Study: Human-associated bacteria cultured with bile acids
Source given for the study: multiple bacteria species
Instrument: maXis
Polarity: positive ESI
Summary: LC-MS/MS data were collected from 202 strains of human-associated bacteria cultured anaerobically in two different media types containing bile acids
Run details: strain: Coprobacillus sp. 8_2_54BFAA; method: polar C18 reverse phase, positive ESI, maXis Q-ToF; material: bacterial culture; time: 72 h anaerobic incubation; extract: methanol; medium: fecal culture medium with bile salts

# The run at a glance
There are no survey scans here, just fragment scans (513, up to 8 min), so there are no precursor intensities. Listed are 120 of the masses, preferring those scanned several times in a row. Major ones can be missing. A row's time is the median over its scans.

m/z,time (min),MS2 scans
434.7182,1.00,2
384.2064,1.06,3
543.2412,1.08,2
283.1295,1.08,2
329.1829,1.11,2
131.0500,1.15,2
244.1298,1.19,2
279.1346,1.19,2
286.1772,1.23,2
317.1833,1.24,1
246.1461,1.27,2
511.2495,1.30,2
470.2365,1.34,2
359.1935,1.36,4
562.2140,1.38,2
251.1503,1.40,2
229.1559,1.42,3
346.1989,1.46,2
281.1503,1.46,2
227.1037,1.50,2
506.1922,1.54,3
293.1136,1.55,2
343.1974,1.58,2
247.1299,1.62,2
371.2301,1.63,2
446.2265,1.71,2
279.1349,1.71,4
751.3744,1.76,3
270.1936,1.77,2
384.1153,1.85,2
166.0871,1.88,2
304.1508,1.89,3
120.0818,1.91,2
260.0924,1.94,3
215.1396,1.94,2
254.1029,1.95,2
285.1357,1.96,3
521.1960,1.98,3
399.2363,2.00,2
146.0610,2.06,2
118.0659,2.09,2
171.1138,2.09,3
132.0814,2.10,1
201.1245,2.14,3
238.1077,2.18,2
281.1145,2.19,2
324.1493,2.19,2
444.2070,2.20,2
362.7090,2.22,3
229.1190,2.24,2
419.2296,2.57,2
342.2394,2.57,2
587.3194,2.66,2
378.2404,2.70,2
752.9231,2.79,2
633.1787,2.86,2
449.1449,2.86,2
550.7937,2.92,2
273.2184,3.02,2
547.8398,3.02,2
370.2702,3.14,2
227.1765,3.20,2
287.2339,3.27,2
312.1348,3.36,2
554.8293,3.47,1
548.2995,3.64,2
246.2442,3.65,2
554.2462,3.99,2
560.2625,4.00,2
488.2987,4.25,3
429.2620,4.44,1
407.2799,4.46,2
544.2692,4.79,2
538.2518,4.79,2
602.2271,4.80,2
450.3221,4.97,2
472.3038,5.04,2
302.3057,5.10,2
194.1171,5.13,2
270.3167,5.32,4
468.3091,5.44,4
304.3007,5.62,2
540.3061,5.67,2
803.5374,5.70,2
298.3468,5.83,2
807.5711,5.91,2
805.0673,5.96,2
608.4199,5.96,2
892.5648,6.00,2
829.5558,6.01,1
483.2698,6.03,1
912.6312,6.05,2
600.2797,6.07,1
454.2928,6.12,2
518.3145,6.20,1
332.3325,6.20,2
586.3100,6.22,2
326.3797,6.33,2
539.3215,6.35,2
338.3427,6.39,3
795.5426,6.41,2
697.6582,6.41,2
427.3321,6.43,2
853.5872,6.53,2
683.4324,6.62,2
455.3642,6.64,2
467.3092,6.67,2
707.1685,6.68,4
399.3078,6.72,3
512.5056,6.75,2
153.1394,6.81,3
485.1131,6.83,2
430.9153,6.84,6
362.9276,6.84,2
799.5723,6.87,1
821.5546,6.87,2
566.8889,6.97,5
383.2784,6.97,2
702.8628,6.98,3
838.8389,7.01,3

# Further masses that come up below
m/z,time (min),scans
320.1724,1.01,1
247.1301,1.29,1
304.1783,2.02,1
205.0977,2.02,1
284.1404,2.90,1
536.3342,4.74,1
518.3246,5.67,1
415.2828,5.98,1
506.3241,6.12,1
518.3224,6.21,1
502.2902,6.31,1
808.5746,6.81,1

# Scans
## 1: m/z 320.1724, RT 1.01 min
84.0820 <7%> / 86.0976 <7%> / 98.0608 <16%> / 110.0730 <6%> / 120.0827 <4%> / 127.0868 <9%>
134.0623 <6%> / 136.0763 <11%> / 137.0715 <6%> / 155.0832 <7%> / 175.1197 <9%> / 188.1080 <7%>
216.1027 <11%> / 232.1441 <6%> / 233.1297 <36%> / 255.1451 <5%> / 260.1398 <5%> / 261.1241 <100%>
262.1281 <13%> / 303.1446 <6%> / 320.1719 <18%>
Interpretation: Tentatively N=C(N)NCCCC1NC(=O)C(Cc2ccc(O)cc2)NC1=O or a related isomer (C15H21N5O3, [M+H]+).
Annotated peaks:
- 98.0608 C5H8NO+
- 127.0868 C6H11N2O+
- 136.0763 C8H10NO+
- 137.0715 C7H9N2O+
- 175.1197 C6H15N4O2+
- 188.1080 C12H14NO+
- 216.1027 C13H14NO2+
- 232.1441 C13H18N3O+ loss of C2H4N2O2
- 233.1297 C13H17N2O2+ loss of C2H5N3O
- 255.1451 C11H19N4O3+ loss of C4H3N
- 260.1398 C14H18N3O2+ loss of CH4N2O
- 261.1241 C14H17N2O3+ loss of CH5N3
- 303.1446 C15H19N4O3+ loss of NH3
- 320.1719 precursor

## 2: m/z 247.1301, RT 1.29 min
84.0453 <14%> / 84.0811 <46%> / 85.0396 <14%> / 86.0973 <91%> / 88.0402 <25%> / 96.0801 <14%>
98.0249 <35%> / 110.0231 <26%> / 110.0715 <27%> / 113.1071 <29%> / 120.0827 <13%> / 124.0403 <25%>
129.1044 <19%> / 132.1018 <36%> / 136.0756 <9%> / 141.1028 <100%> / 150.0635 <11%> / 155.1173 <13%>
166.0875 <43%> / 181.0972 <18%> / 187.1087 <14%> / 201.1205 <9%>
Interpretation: Tentatively aspartylleucine, CC(C)CC(NC(=O)C(N)CC(=O)O)C(=O)O or a related isomer (C10H18N2O5, [M+H]+). Likely class: Carboxylic acids and derivatives.
Annotated peaks:
- 84.0453 C4H6NO+
- 84.0811 C5H10N+
- 85.0396 C3H5N2O+
- 86.0973 C5H12N+
- 88.0402 C3H6NO2+
- 96.0801 C6H10N+
- 110.0231 C5H4NO2+
- 113.1071 C6H13N2+
- 124.0403 C6H6NO2+
- 132.1018 C6H14NO2+
- 136.0756 C8H10NO+
- 141.1028 C7H13N2O+
- 155.1173 C8H15N2O+ loss of C2H4O4
- 181.0972 C9H13N2O2+
- 187.1087 C8H15N2O3+ loss of C2H4O2

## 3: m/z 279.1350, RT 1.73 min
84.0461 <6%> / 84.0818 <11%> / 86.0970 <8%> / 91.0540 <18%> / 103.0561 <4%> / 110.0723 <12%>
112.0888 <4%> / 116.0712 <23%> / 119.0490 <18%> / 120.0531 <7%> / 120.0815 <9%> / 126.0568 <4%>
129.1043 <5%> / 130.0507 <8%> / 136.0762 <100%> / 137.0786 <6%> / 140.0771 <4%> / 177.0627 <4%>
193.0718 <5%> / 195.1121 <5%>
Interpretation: Likely tyrosyl-proline, NC(Cc1ccc(O)cc1)C(=O)N1CCCC1C(=O)O or a close isomer (C14H18N2O4, [M+H]+). Likely class: Carboxylic acids and derivatives.
Annotated peaks:
- 86.0970 C5H12N+
- 91.0540 C7H7+
- 116.0712 C5H10NO2+
- 119.0490 C8H7O+
- 120.0815 C8H10N+
- 130.0507 C5H8NO3+
- 136.0762 C8H10NO+
- 195.1121 C10H15N2O2+ loss of C4H4O2

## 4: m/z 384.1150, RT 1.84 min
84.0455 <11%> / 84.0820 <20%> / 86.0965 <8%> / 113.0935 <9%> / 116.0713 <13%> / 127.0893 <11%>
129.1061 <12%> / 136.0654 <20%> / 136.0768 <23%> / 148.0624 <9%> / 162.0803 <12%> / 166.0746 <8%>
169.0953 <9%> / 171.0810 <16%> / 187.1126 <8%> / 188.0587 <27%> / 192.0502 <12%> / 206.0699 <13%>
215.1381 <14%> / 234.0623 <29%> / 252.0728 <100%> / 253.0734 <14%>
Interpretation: [M+H]+ of C14H17N5O8; best candidate, uncertain: S-N6-succinyladenosine, O=C(O)CC(Nc1ncnc2c1ncn2C1OC(CO)C(O)C1O)C(=O)O. Likely class: Purine nucleosides.
Possible structures for C14H17N5O8 [M+H]+ (probability):
- S-N6-succinyladenosine, O=C(O)CC(Nc1ncnc2c1ncn2C1OC(CO)C(O)C1O)C(=O)O, p=67%
- O=C(O)CN(CC(=O)O)c1ncnc2c1ncn2C1OC(CO)C(O)C1O, p=3%
- not listed, p=30%
Annotated peaks:
- 86.0965 C5H12N+
- 116.0713 C5H10NO2+
- 148.0624 C6H6N5+
- 188.0587 C10H8N2O2+•
- 192.0502 C6H10NO6+
- 234.0623 C9H8N5O3+
- 252.0728 C9H10N5O4+

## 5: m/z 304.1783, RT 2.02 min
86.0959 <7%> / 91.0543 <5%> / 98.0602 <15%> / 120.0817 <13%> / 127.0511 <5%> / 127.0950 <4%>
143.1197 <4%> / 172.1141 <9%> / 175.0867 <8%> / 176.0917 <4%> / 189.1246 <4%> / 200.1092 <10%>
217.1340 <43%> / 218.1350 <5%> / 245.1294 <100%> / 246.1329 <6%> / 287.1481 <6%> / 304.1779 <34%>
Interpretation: Likely N=C(N)NCCCC1NC(=O)C(Cc2ccccc2)NC1=O or a close isomer (C15H21N5O2, [M+H]+).
Annotated peaks:
- 86.0959 C5H12N+
- 91.0543 C7H7+
- 98.0602 C5H8NO+
- 120.0817 C8H10N+
- 127.0511 C5H7N2O2+
- 175.0867 C10H11N2O+
- 217.1340 C13H17N2O+ loss of C2H5N3O
- 245.1294 C14H17N2O2+ loss of CH5N3
- 304.1779 precursor

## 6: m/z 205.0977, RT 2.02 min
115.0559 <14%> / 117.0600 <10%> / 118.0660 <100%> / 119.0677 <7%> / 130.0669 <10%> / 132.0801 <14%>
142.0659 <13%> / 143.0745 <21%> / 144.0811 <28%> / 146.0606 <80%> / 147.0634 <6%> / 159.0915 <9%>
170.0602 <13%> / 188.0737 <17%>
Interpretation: Level 2: Tryptophan | C11H12N2O2 | [M+H]+ | NC(Cc1c[nH]c2ccccc12)C(=O)O.
Annotated peaks:
- 118.0660 C8H8N+ (*c1c[nH]c2ccccc12)
- 132.0801 C9H10N+ (*Cc1c[nH]c2ccccc12)
- 142.0659 C10H8N+ loss of CH5NO2
- 144.0811 C10H10N+ loss of CH3NO2
- 146.0606 C9H8NO+ loss of C2H5NO
- 159.0915 C10H11N2+ tryptophan immonium
- 170.0602 C11H8NO+ loss of H2O + NH3

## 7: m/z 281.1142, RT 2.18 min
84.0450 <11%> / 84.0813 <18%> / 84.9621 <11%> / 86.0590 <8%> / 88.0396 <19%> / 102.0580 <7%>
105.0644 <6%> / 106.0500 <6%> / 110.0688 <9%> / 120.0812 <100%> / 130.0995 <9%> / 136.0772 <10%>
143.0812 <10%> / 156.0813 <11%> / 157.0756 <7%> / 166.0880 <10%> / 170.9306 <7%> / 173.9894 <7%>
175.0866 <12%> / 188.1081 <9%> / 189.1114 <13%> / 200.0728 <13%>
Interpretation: Tentatively Asp-Phe, NC(CC(=O)O)C(=O)NC(Cc1ccccc1)C(=O)O or a related isomer (C13H16N2O5, [M+H]+). Likely class: Carboxylic acids and derivatives.
Annotated peaks:
- 84.0450 C4H6NO+
- 84.0813 C5H10N+
- 86.0590 C4H8NO+
- 88.0396 C3H6NO2+
- 106.0500 C3H8NO3+
- 120.0812 C8H10N+
- 143.0812 C6H11N2O2+
- 156.0813 C11H10N+
- 157.0756 C10H9N2+
- 175.0866 C10H11N2O+

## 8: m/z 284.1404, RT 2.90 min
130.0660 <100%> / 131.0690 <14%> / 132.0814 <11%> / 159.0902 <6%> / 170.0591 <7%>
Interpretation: Putatively cyclo(L-Trp-L-Pro) (C16H17N3O2, [M+H]+): O=C1NC(Cc2c[nH]c3ccccc23)C(=O)N2CCCC12. (Organic acids and derivatives > Carboxylic acids and derivatives).
Annotated peaks:
- 130.0660 C9H8N+ indolylmethyl (quinolinium)
- 132.0814 C9H10N+ (*Cc1c[nH]c2ccccc12)
- 170.0591 C11H8NO+

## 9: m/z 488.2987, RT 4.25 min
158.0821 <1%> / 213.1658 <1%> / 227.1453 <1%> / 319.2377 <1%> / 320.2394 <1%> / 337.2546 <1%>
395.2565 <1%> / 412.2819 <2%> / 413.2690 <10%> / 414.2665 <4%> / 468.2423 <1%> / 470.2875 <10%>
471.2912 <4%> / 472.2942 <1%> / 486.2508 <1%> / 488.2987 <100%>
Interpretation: Likely glycocholic acid, CC(CCC(=O)NCC(=O)O)C1CCC2C3C(O)CC4CC(O)CCC4(C)C3CC(O)C12C or a close isomer (C26H43NO6, [M+Na]+).
Possible structures for C26H43NO6 [M+Na]+ (probability):
- glycocholic acid, CC(CCC(=O)NCC(=O)O)C1CCC2C3C(O)CC4CC(O)CCC4(C)C3CC(O)C12C, p=38%
- CC(CCC(=O)NCC(=O)O)C1CCC2C3CC(O)C4CC(O)CCC4(C)C3CC(O)C12C, p=11%
- CC(CCC(=O)NCC(=O)O)C1CCC2C3(O)CCC4CC(O)CCC4(C)C3CC(O)C12C, p=5%
- not listed, p=46%
Annotated peaks:
- 158.0821 C7H12NO3+
- 412.2819 C24H39NNaO3+ loss of C2H4O3
- 413.2690 C26H37O4+
- 470.2875 C26H41NNaO5+ loss of H2O
- 488.2987 precursor

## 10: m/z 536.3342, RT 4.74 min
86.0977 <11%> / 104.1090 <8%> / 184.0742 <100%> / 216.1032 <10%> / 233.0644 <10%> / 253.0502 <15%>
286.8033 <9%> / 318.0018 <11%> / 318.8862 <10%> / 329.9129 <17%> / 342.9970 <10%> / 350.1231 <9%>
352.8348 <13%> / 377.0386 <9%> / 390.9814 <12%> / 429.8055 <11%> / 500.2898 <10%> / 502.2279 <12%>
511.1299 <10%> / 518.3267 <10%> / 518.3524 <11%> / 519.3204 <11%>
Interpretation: Probably PC 18:1, C26H50NO8P, as [M+H]+.

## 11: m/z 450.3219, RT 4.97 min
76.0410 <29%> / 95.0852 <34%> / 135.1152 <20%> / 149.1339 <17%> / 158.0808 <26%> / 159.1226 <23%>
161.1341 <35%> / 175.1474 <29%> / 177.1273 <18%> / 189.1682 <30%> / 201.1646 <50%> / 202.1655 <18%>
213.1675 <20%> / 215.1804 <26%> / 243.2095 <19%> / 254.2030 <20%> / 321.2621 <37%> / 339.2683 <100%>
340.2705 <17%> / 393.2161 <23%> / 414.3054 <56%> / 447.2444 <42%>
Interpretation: Likely Glycoursodeoxycholic acid, CC(CCC(=O)NCC(=O)O)C1CCC2C3C(O)CC4CC(O)CCC4(C)C3CCC12C or a close isomer (C26H43NO5, [M+H]+).

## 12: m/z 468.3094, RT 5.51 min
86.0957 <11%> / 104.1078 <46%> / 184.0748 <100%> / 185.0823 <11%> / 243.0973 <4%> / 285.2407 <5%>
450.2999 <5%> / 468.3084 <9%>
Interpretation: Level 3: LPC 14:0 | C22H46NO7P | [M+H]+.
Annotated peaks:
- 86.0957 C5H12N+
- 104.1078 C5H14NO+
- 184.0748 C12H10NO+
- 285.2407 C17H33O3+
- 450.2999 C22H45NO6P+ loss of H2O
- 468.3084 precursor

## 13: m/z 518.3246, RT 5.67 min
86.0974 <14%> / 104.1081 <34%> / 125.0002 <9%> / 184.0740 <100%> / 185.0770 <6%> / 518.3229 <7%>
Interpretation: Fragments are those of a lysophosphatidylcholine. Mass fits LPC 18:3, C26H48NO7P, as [M+H]+.
Annotated peaks:
- 86.0974 C5H12N+
- 125.0002 C2H6O4P+
- 184.0740 C5H15NO4P+
- 518.3229 precursor

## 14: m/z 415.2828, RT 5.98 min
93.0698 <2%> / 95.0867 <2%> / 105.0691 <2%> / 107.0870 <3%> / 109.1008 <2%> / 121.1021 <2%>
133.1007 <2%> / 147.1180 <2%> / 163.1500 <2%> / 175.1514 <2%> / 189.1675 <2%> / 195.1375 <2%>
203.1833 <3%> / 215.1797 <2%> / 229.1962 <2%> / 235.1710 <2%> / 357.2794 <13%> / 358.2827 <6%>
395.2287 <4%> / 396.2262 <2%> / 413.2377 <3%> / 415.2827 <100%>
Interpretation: [M+Na]+ of C24H40O4: ChenoDeoxyCholic acid, CC(CCC(=O)O)C1CCC2C3C(O)CC4CC(O)CCC4(C)C3CCC12C, or an isomer much like it. Likely class: Steroids and steroid derivatives.
Annotated peaks:
- 93.0698 C7H9+
- 105.0691 C8H9+
- 109.1008 C8H13+
- 121.1021 C9H13+
- 133.1007 C10H13+
- 195.1375 C12H19O2+
- 215.1797 C16H23+
- 229.1962 C17H25+
- 357.2794 C24H37O2+
- 415.2827 precursor

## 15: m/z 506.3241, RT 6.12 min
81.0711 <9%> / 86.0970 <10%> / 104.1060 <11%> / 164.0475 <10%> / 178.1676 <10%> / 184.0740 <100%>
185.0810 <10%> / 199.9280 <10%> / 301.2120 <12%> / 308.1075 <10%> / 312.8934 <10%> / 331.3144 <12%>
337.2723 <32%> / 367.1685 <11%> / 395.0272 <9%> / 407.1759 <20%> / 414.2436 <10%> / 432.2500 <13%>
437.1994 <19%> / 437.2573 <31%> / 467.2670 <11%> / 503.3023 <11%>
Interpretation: lysophosphatidylcholine; LPC 17:2; C25H48NO7P; [M+H]+.
Annotated peaks:
- 86.0970 C5H12N+
- 104.1060 C5H14NO+
- 164.0475 C5H11NO3P+
- 184.0740 C5H15NO4P+
- 185.0810 C9H13O4+
- 337.2723 C21H37O3+
- 432.2500 C21H39NO6P+ loss of C4H10O

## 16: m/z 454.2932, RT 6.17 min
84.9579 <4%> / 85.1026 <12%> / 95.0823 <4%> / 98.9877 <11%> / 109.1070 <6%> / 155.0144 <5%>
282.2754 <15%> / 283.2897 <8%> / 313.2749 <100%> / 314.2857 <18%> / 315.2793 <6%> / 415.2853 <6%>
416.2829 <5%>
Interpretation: lysophosphatidylethanolamine; LPE 16:0; C21H44NO7P; [M+H]+.
Annotated peaks:
- 313.2749 C19H37O3+

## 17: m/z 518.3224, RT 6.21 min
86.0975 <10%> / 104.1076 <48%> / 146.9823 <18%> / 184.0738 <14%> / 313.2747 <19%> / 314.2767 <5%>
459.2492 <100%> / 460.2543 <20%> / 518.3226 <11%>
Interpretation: [M+Na]+ of LPC 16:0, C24H50NO7P; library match, given at the level the spectrum supports.
Annotated peaks:
- 104.1076 C5H14NO+
- 146.9823 C2H5NaO4P+
- 313.2747 C19H37O3+
- 459.2492 C21H41NaO7P+ loss of C3H9N
- 518.3226 precursor

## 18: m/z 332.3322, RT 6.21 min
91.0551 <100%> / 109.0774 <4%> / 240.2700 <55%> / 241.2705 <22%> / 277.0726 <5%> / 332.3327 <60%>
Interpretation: [M]+ of C23H42N: Benzyl-dimethyl-tetradecylammonium, CCCCCCCCCCCCCC[N+](C)(C)Cc1ccccc1, or an isomer much like it. Likely class: Benzene and substituted derivatives. A better scan would help confirm this.
Possible structures (probability):
- Benzyl-dimethyl-tetradecylammonium, CCCCCCCCCCCCCC[N+](C)(C)Cc1ccccc1 as [M]+, p=38%
- Piptamine(antibiotic), CCCCCCCCCCCCCCCN(C)Cc1ccccc1 as [M+H]+, p=4%
- N-benzylhexadecan-1-amine, CCCCCCCCCCCCCCCCNCc1ccccc1 as [M+H]+, p=3%
- not listed, p=55%
Annotated peaks:
- 91.0551 C7H7+
- 332.3327 precursor

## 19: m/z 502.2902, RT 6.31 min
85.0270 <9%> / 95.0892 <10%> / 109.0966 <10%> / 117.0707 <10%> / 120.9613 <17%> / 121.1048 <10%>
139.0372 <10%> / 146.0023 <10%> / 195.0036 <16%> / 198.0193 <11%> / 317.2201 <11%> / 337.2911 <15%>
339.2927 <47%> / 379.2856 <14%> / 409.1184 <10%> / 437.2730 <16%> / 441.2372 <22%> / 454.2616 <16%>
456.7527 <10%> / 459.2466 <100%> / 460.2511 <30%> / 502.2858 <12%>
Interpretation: Probably LPE 18:1, C23H46NO7P, as [M+Na]+.
Annotated peaks:
- 85.0270 C2H6NaO2+
- 117.0707 C9H9+
- 139.0372 C5H8NaO3+
- 195.0036 C3H9NaO6P+
- 317.2201 C15H35NaO3P+
- 441.2372 C21H39NaO6P+ loss of C2H7NO
- 459.2466 C21H41NaO7P+ loss of C2H5N
- 502.2858 precursor

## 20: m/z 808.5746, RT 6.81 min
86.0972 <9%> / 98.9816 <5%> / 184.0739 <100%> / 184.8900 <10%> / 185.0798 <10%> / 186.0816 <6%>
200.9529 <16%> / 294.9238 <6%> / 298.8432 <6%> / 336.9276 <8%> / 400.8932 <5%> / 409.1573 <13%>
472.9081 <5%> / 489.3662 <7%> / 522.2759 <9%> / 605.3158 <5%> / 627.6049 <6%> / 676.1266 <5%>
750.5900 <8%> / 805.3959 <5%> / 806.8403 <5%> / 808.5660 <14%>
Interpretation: Tentatively CCCCCCCCCCCCCCCC(=O)OCC(COP(=O)([O-])OCC[N+](C)(C)C)OC(=O)CCCCCCCC1OOC(CCCCCCCC)O1 or a related isomer (C42H82NO11P, [M+H]+). A better scan would help confirm this.
Annotated peaks:
- 86.0972 C5H12N+
- 184.0739 C5H15NO4P+
- 808.5660 precursor

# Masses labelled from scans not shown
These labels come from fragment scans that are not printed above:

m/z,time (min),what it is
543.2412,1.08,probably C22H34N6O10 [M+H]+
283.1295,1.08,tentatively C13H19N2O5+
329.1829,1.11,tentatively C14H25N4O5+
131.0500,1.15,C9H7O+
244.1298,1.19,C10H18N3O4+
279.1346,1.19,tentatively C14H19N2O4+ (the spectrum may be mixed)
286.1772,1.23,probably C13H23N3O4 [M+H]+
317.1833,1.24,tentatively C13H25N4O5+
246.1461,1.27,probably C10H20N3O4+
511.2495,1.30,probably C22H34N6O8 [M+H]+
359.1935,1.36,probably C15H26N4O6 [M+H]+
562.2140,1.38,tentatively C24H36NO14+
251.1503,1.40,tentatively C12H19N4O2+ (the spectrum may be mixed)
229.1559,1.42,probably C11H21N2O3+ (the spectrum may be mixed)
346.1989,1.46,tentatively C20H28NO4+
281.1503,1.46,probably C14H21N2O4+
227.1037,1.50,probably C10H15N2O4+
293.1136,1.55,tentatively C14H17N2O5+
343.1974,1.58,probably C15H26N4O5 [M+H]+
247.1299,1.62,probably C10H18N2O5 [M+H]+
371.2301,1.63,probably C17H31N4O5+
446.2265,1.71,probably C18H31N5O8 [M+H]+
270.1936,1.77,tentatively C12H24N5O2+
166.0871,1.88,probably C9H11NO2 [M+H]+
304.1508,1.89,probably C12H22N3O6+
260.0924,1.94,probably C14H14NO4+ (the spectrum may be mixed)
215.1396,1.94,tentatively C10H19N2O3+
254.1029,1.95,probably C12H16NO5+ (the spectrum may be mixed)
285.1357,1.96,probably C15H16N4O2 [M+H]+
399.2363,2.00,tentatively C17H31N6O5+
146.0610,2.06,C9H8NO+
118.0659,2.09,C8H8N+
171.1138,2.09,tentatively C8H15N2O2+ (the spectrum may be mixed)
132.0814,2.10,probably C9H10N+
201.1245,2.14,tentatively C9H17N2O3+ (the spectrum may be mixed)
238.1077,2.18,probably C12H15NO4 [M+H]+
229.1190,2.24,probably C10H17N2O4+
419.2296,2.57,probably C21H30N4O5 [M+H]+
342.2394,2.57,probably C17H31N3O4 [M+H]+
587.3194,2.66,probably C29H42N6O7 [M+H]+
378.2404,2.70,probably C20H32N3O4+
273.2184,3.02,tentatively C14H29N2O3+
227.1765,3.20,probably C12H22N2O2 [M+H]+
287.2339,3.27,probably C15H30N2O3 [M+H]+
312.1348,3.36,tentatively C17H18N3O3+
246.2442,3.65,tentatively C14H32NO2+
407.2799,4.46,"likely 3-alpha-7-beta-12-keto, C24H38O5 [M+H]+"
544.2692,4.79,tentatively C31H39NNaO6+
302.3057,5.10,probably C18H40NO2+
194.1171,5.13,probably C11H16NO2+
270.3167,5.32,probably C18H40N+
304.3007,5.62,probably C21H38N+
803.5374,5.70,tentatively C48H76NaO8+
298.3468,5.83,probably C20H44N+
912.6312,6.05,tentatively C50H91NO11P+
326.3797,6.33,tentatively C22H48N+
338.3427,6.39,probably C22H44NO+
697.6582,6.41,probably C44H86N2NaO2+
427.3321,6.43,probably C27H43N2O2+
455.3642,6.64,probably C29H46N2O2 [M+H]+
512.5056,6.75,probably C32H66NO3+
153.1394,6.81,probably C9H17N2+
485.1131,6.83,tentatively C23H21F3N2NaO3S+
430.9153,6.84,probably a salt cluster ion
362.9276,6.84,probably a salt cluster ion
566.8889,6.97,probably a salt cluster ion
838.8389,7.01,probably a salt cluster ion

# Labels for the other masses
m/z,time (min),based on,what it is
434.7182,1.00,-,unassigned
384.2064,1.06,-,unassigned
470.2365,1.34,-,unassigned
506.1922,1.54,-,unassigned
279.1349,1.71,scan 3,"likely tyrosyl-proline or an isomer, C14H18N2O4 [M+H]+"
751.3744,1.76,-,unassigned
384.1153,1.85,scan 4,"tentatively S-N6-succinyladenosine, C14H17N5O8 [M+H]+"
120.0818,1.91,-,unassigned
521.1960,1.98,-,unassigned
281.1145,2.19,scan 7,"tentatively Asp-Phe or an isomer, C13H16N2O5 [M+H]+"
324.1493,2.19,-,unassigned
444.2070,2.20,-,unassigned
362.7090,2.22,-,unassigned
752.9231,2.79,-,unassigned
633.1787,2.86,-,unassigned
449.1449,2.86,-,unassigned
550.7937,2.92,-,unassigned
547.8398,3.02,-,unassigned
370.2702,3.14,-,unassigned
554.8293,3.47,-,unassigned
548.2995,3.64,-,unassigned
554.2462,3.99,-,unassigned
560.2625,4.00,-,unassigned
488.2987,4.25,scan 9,"likely glycocholic acid or an isomer, C26H43NO6 [M+Na]+"
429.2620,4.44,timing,probably [M+Na]+ of the molecule that gives 407.2799 (likely 3-alpha-7-beta-12-keto)
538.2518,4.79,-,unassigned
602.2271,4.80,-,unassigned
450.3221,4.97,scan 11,"likely Glycoursodeoxycholic acid or an isomer, C26H43NO5 [M+H]+"
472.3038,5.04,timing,probably [M+Na]+ of the molecule that gives 450.3221 (likely Glycoursodeoxycholic acid or an isomer)
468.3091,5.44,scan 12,"LPC 14:0, C22H46NO7P [M+H]+"
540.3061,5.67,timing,probably [M+Na]+ of the molecule that gives 518.3246 (LPC 18:3)
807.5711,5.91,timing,probably [2M+Na]+ of the molecule that gives 415.2828 (ChenoDeoxyCholic acid or an isomer)
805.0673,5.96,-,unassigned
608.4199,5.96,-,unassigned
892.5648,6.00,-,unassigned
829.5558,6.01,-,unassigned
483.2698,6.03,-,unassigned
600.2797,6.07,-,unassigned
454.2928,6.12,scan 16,"LPE 16:0, C21H44NO7P [M+H]+"
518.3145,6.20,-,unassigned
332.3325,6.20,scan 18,"likely Benzyl-dimethyl-tetradecylammonium or an isomer, C23H42N [M]+, usually a lab contaminant"
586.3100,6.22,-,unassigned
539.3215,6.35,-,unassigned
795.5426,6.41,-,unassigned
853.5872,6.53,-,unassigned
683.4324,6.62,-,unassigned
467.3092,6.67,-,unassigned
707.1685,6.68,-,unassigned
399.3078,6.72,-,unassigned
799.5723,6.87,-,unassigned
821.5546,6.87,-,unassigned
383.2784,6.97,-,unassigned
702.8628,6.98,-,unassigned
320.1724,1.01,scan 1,"tentatively N=C(N)NCCCC1NC(=O)C(Cc2ccc(O)cc2)NC1=O or an isomer, C15H21N5O3 [M+H]+"
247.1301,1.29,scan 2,"tentatively aspartylleucine or an isomer, C10H18N2O5 [M+H]+"
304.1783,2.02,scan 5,"likely N=C(N)NCCCC1NC(=O)C(Cc2ccccc2)NC1=O or an isomer, C15H21N5O2 [M+H]+"
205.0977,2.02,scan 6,"putatively Tryptophan, C11H12N2O2 [M+H]+"
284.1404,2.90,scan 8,"putatively cyclo(L-Trp-L-Pro), C16H17N3O2 [M+H]+"
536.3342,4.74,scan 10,"likely PC 18:1, C26H50NO8P [M+H]+"
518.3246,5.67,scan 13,"LPC 18:3, C26H48NO7P [M+H]+"
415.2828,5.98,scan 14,"ChenoDeoxyCholic acid or an isomer, C24H40O4 [M+Na]+"
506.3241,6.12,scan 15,"LPC 17:2, C25H48NO7P [M+H]+"
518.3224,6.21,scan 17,"putatively LPC 16:0, C24H50NO7P [M+Na]+"
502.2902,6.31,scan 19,"likely LPE 18:1, C23H46NO7P [M+Na]+"
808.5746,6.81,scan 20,"tentatively CCCCCCCCCCCCCCCC(=O)OCC(COP(=O)([O-])OCC[N+](C)(C)C)OC(=O)CCCCCCCC1OOC(CCCCCCCC)O1 or an isomer, C42H82NO11P [M+H]+"

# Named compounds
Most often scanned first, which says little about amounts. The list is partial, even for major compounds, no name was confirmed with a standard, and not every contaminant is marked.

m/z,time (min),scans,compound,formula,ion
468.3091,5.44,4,LPC 14:0,C22H46NO7P,[M+H]+
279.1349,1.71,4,likely tyrosyl-proline or an isomer,C14H18N2O4,[M+H]+
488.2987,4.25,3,likely glycocholic acid or an isomer,C26H43NO6,[M+Na]+
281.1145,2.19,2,tentatively Asp-Phe or an isomer,C13H16N2O5,[M+H]+
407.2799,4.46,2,likely 3-alpha-7-beta-12-keto,C24H38O5,[M+H]+
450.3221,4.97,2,likely Glycoursodeoxycholic acid or an isomer,C26H43NO5,[M+H]+
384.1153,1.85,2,tentatively S-N6-succinyladenosine,C14H17N5O8,[M+H]+
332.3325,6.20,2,"likely Benzyl-dimethyl-tetradecylammonium or an isomer, usually a lab contaminant",C23H42N,[M]+
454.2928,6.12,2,LPE 16:0,C21H44NO7P,[M+H]+
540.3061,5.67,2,LPC 18:3,C26H48NO7P,probably [M+Na]+
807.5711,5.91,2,ChenoDeoxyCholic acid or an isomer,C24H40O4,probably [2M+Na]+
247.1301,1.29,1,tentatively aspartylleucine or an isomer,C10H18N2O5,[M+H]+
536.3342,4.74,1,likely PC 18:1,C26H50NO8P,[M+H]+
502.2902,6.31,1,likely LPE 18:1,C23H46NO7P,[M+Na]+
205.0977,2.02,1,putatively Tryptophan,C11H12N2O2,[M+H]+
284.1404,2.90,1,putatively cyclo(L-Trp-L-Pro),C16H17N3O2,[M+H]+
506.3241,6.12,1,LPC 17:2,C25H48NO7P,[M+H]+
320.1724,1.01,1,tentatively N=C(N)NCCCC1NC(=O)C(Cc2ccc(O)cc2)NC1=O or an isomer,C15H21N5O3,[M+H]+
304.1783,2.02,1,likely N=C(N)NCCCC1NC(=O)C(Cc2ccccc2)NC1=O or an isomer,C15H21N5O2,[M+H]+
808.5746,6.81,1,tentatively CCCCCCCCCCCCCCCC(=O)OCC(COP(=O)([O-])OCC[N+](C)(C)C)OC(=O)CCCCCCCC1OOC(CCCCCCCC)O1 or an isomer,C42H82NO11P,[M+H]+
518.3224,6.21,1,putatively LPC 16:0,C24H50NO7P,[M+Na]+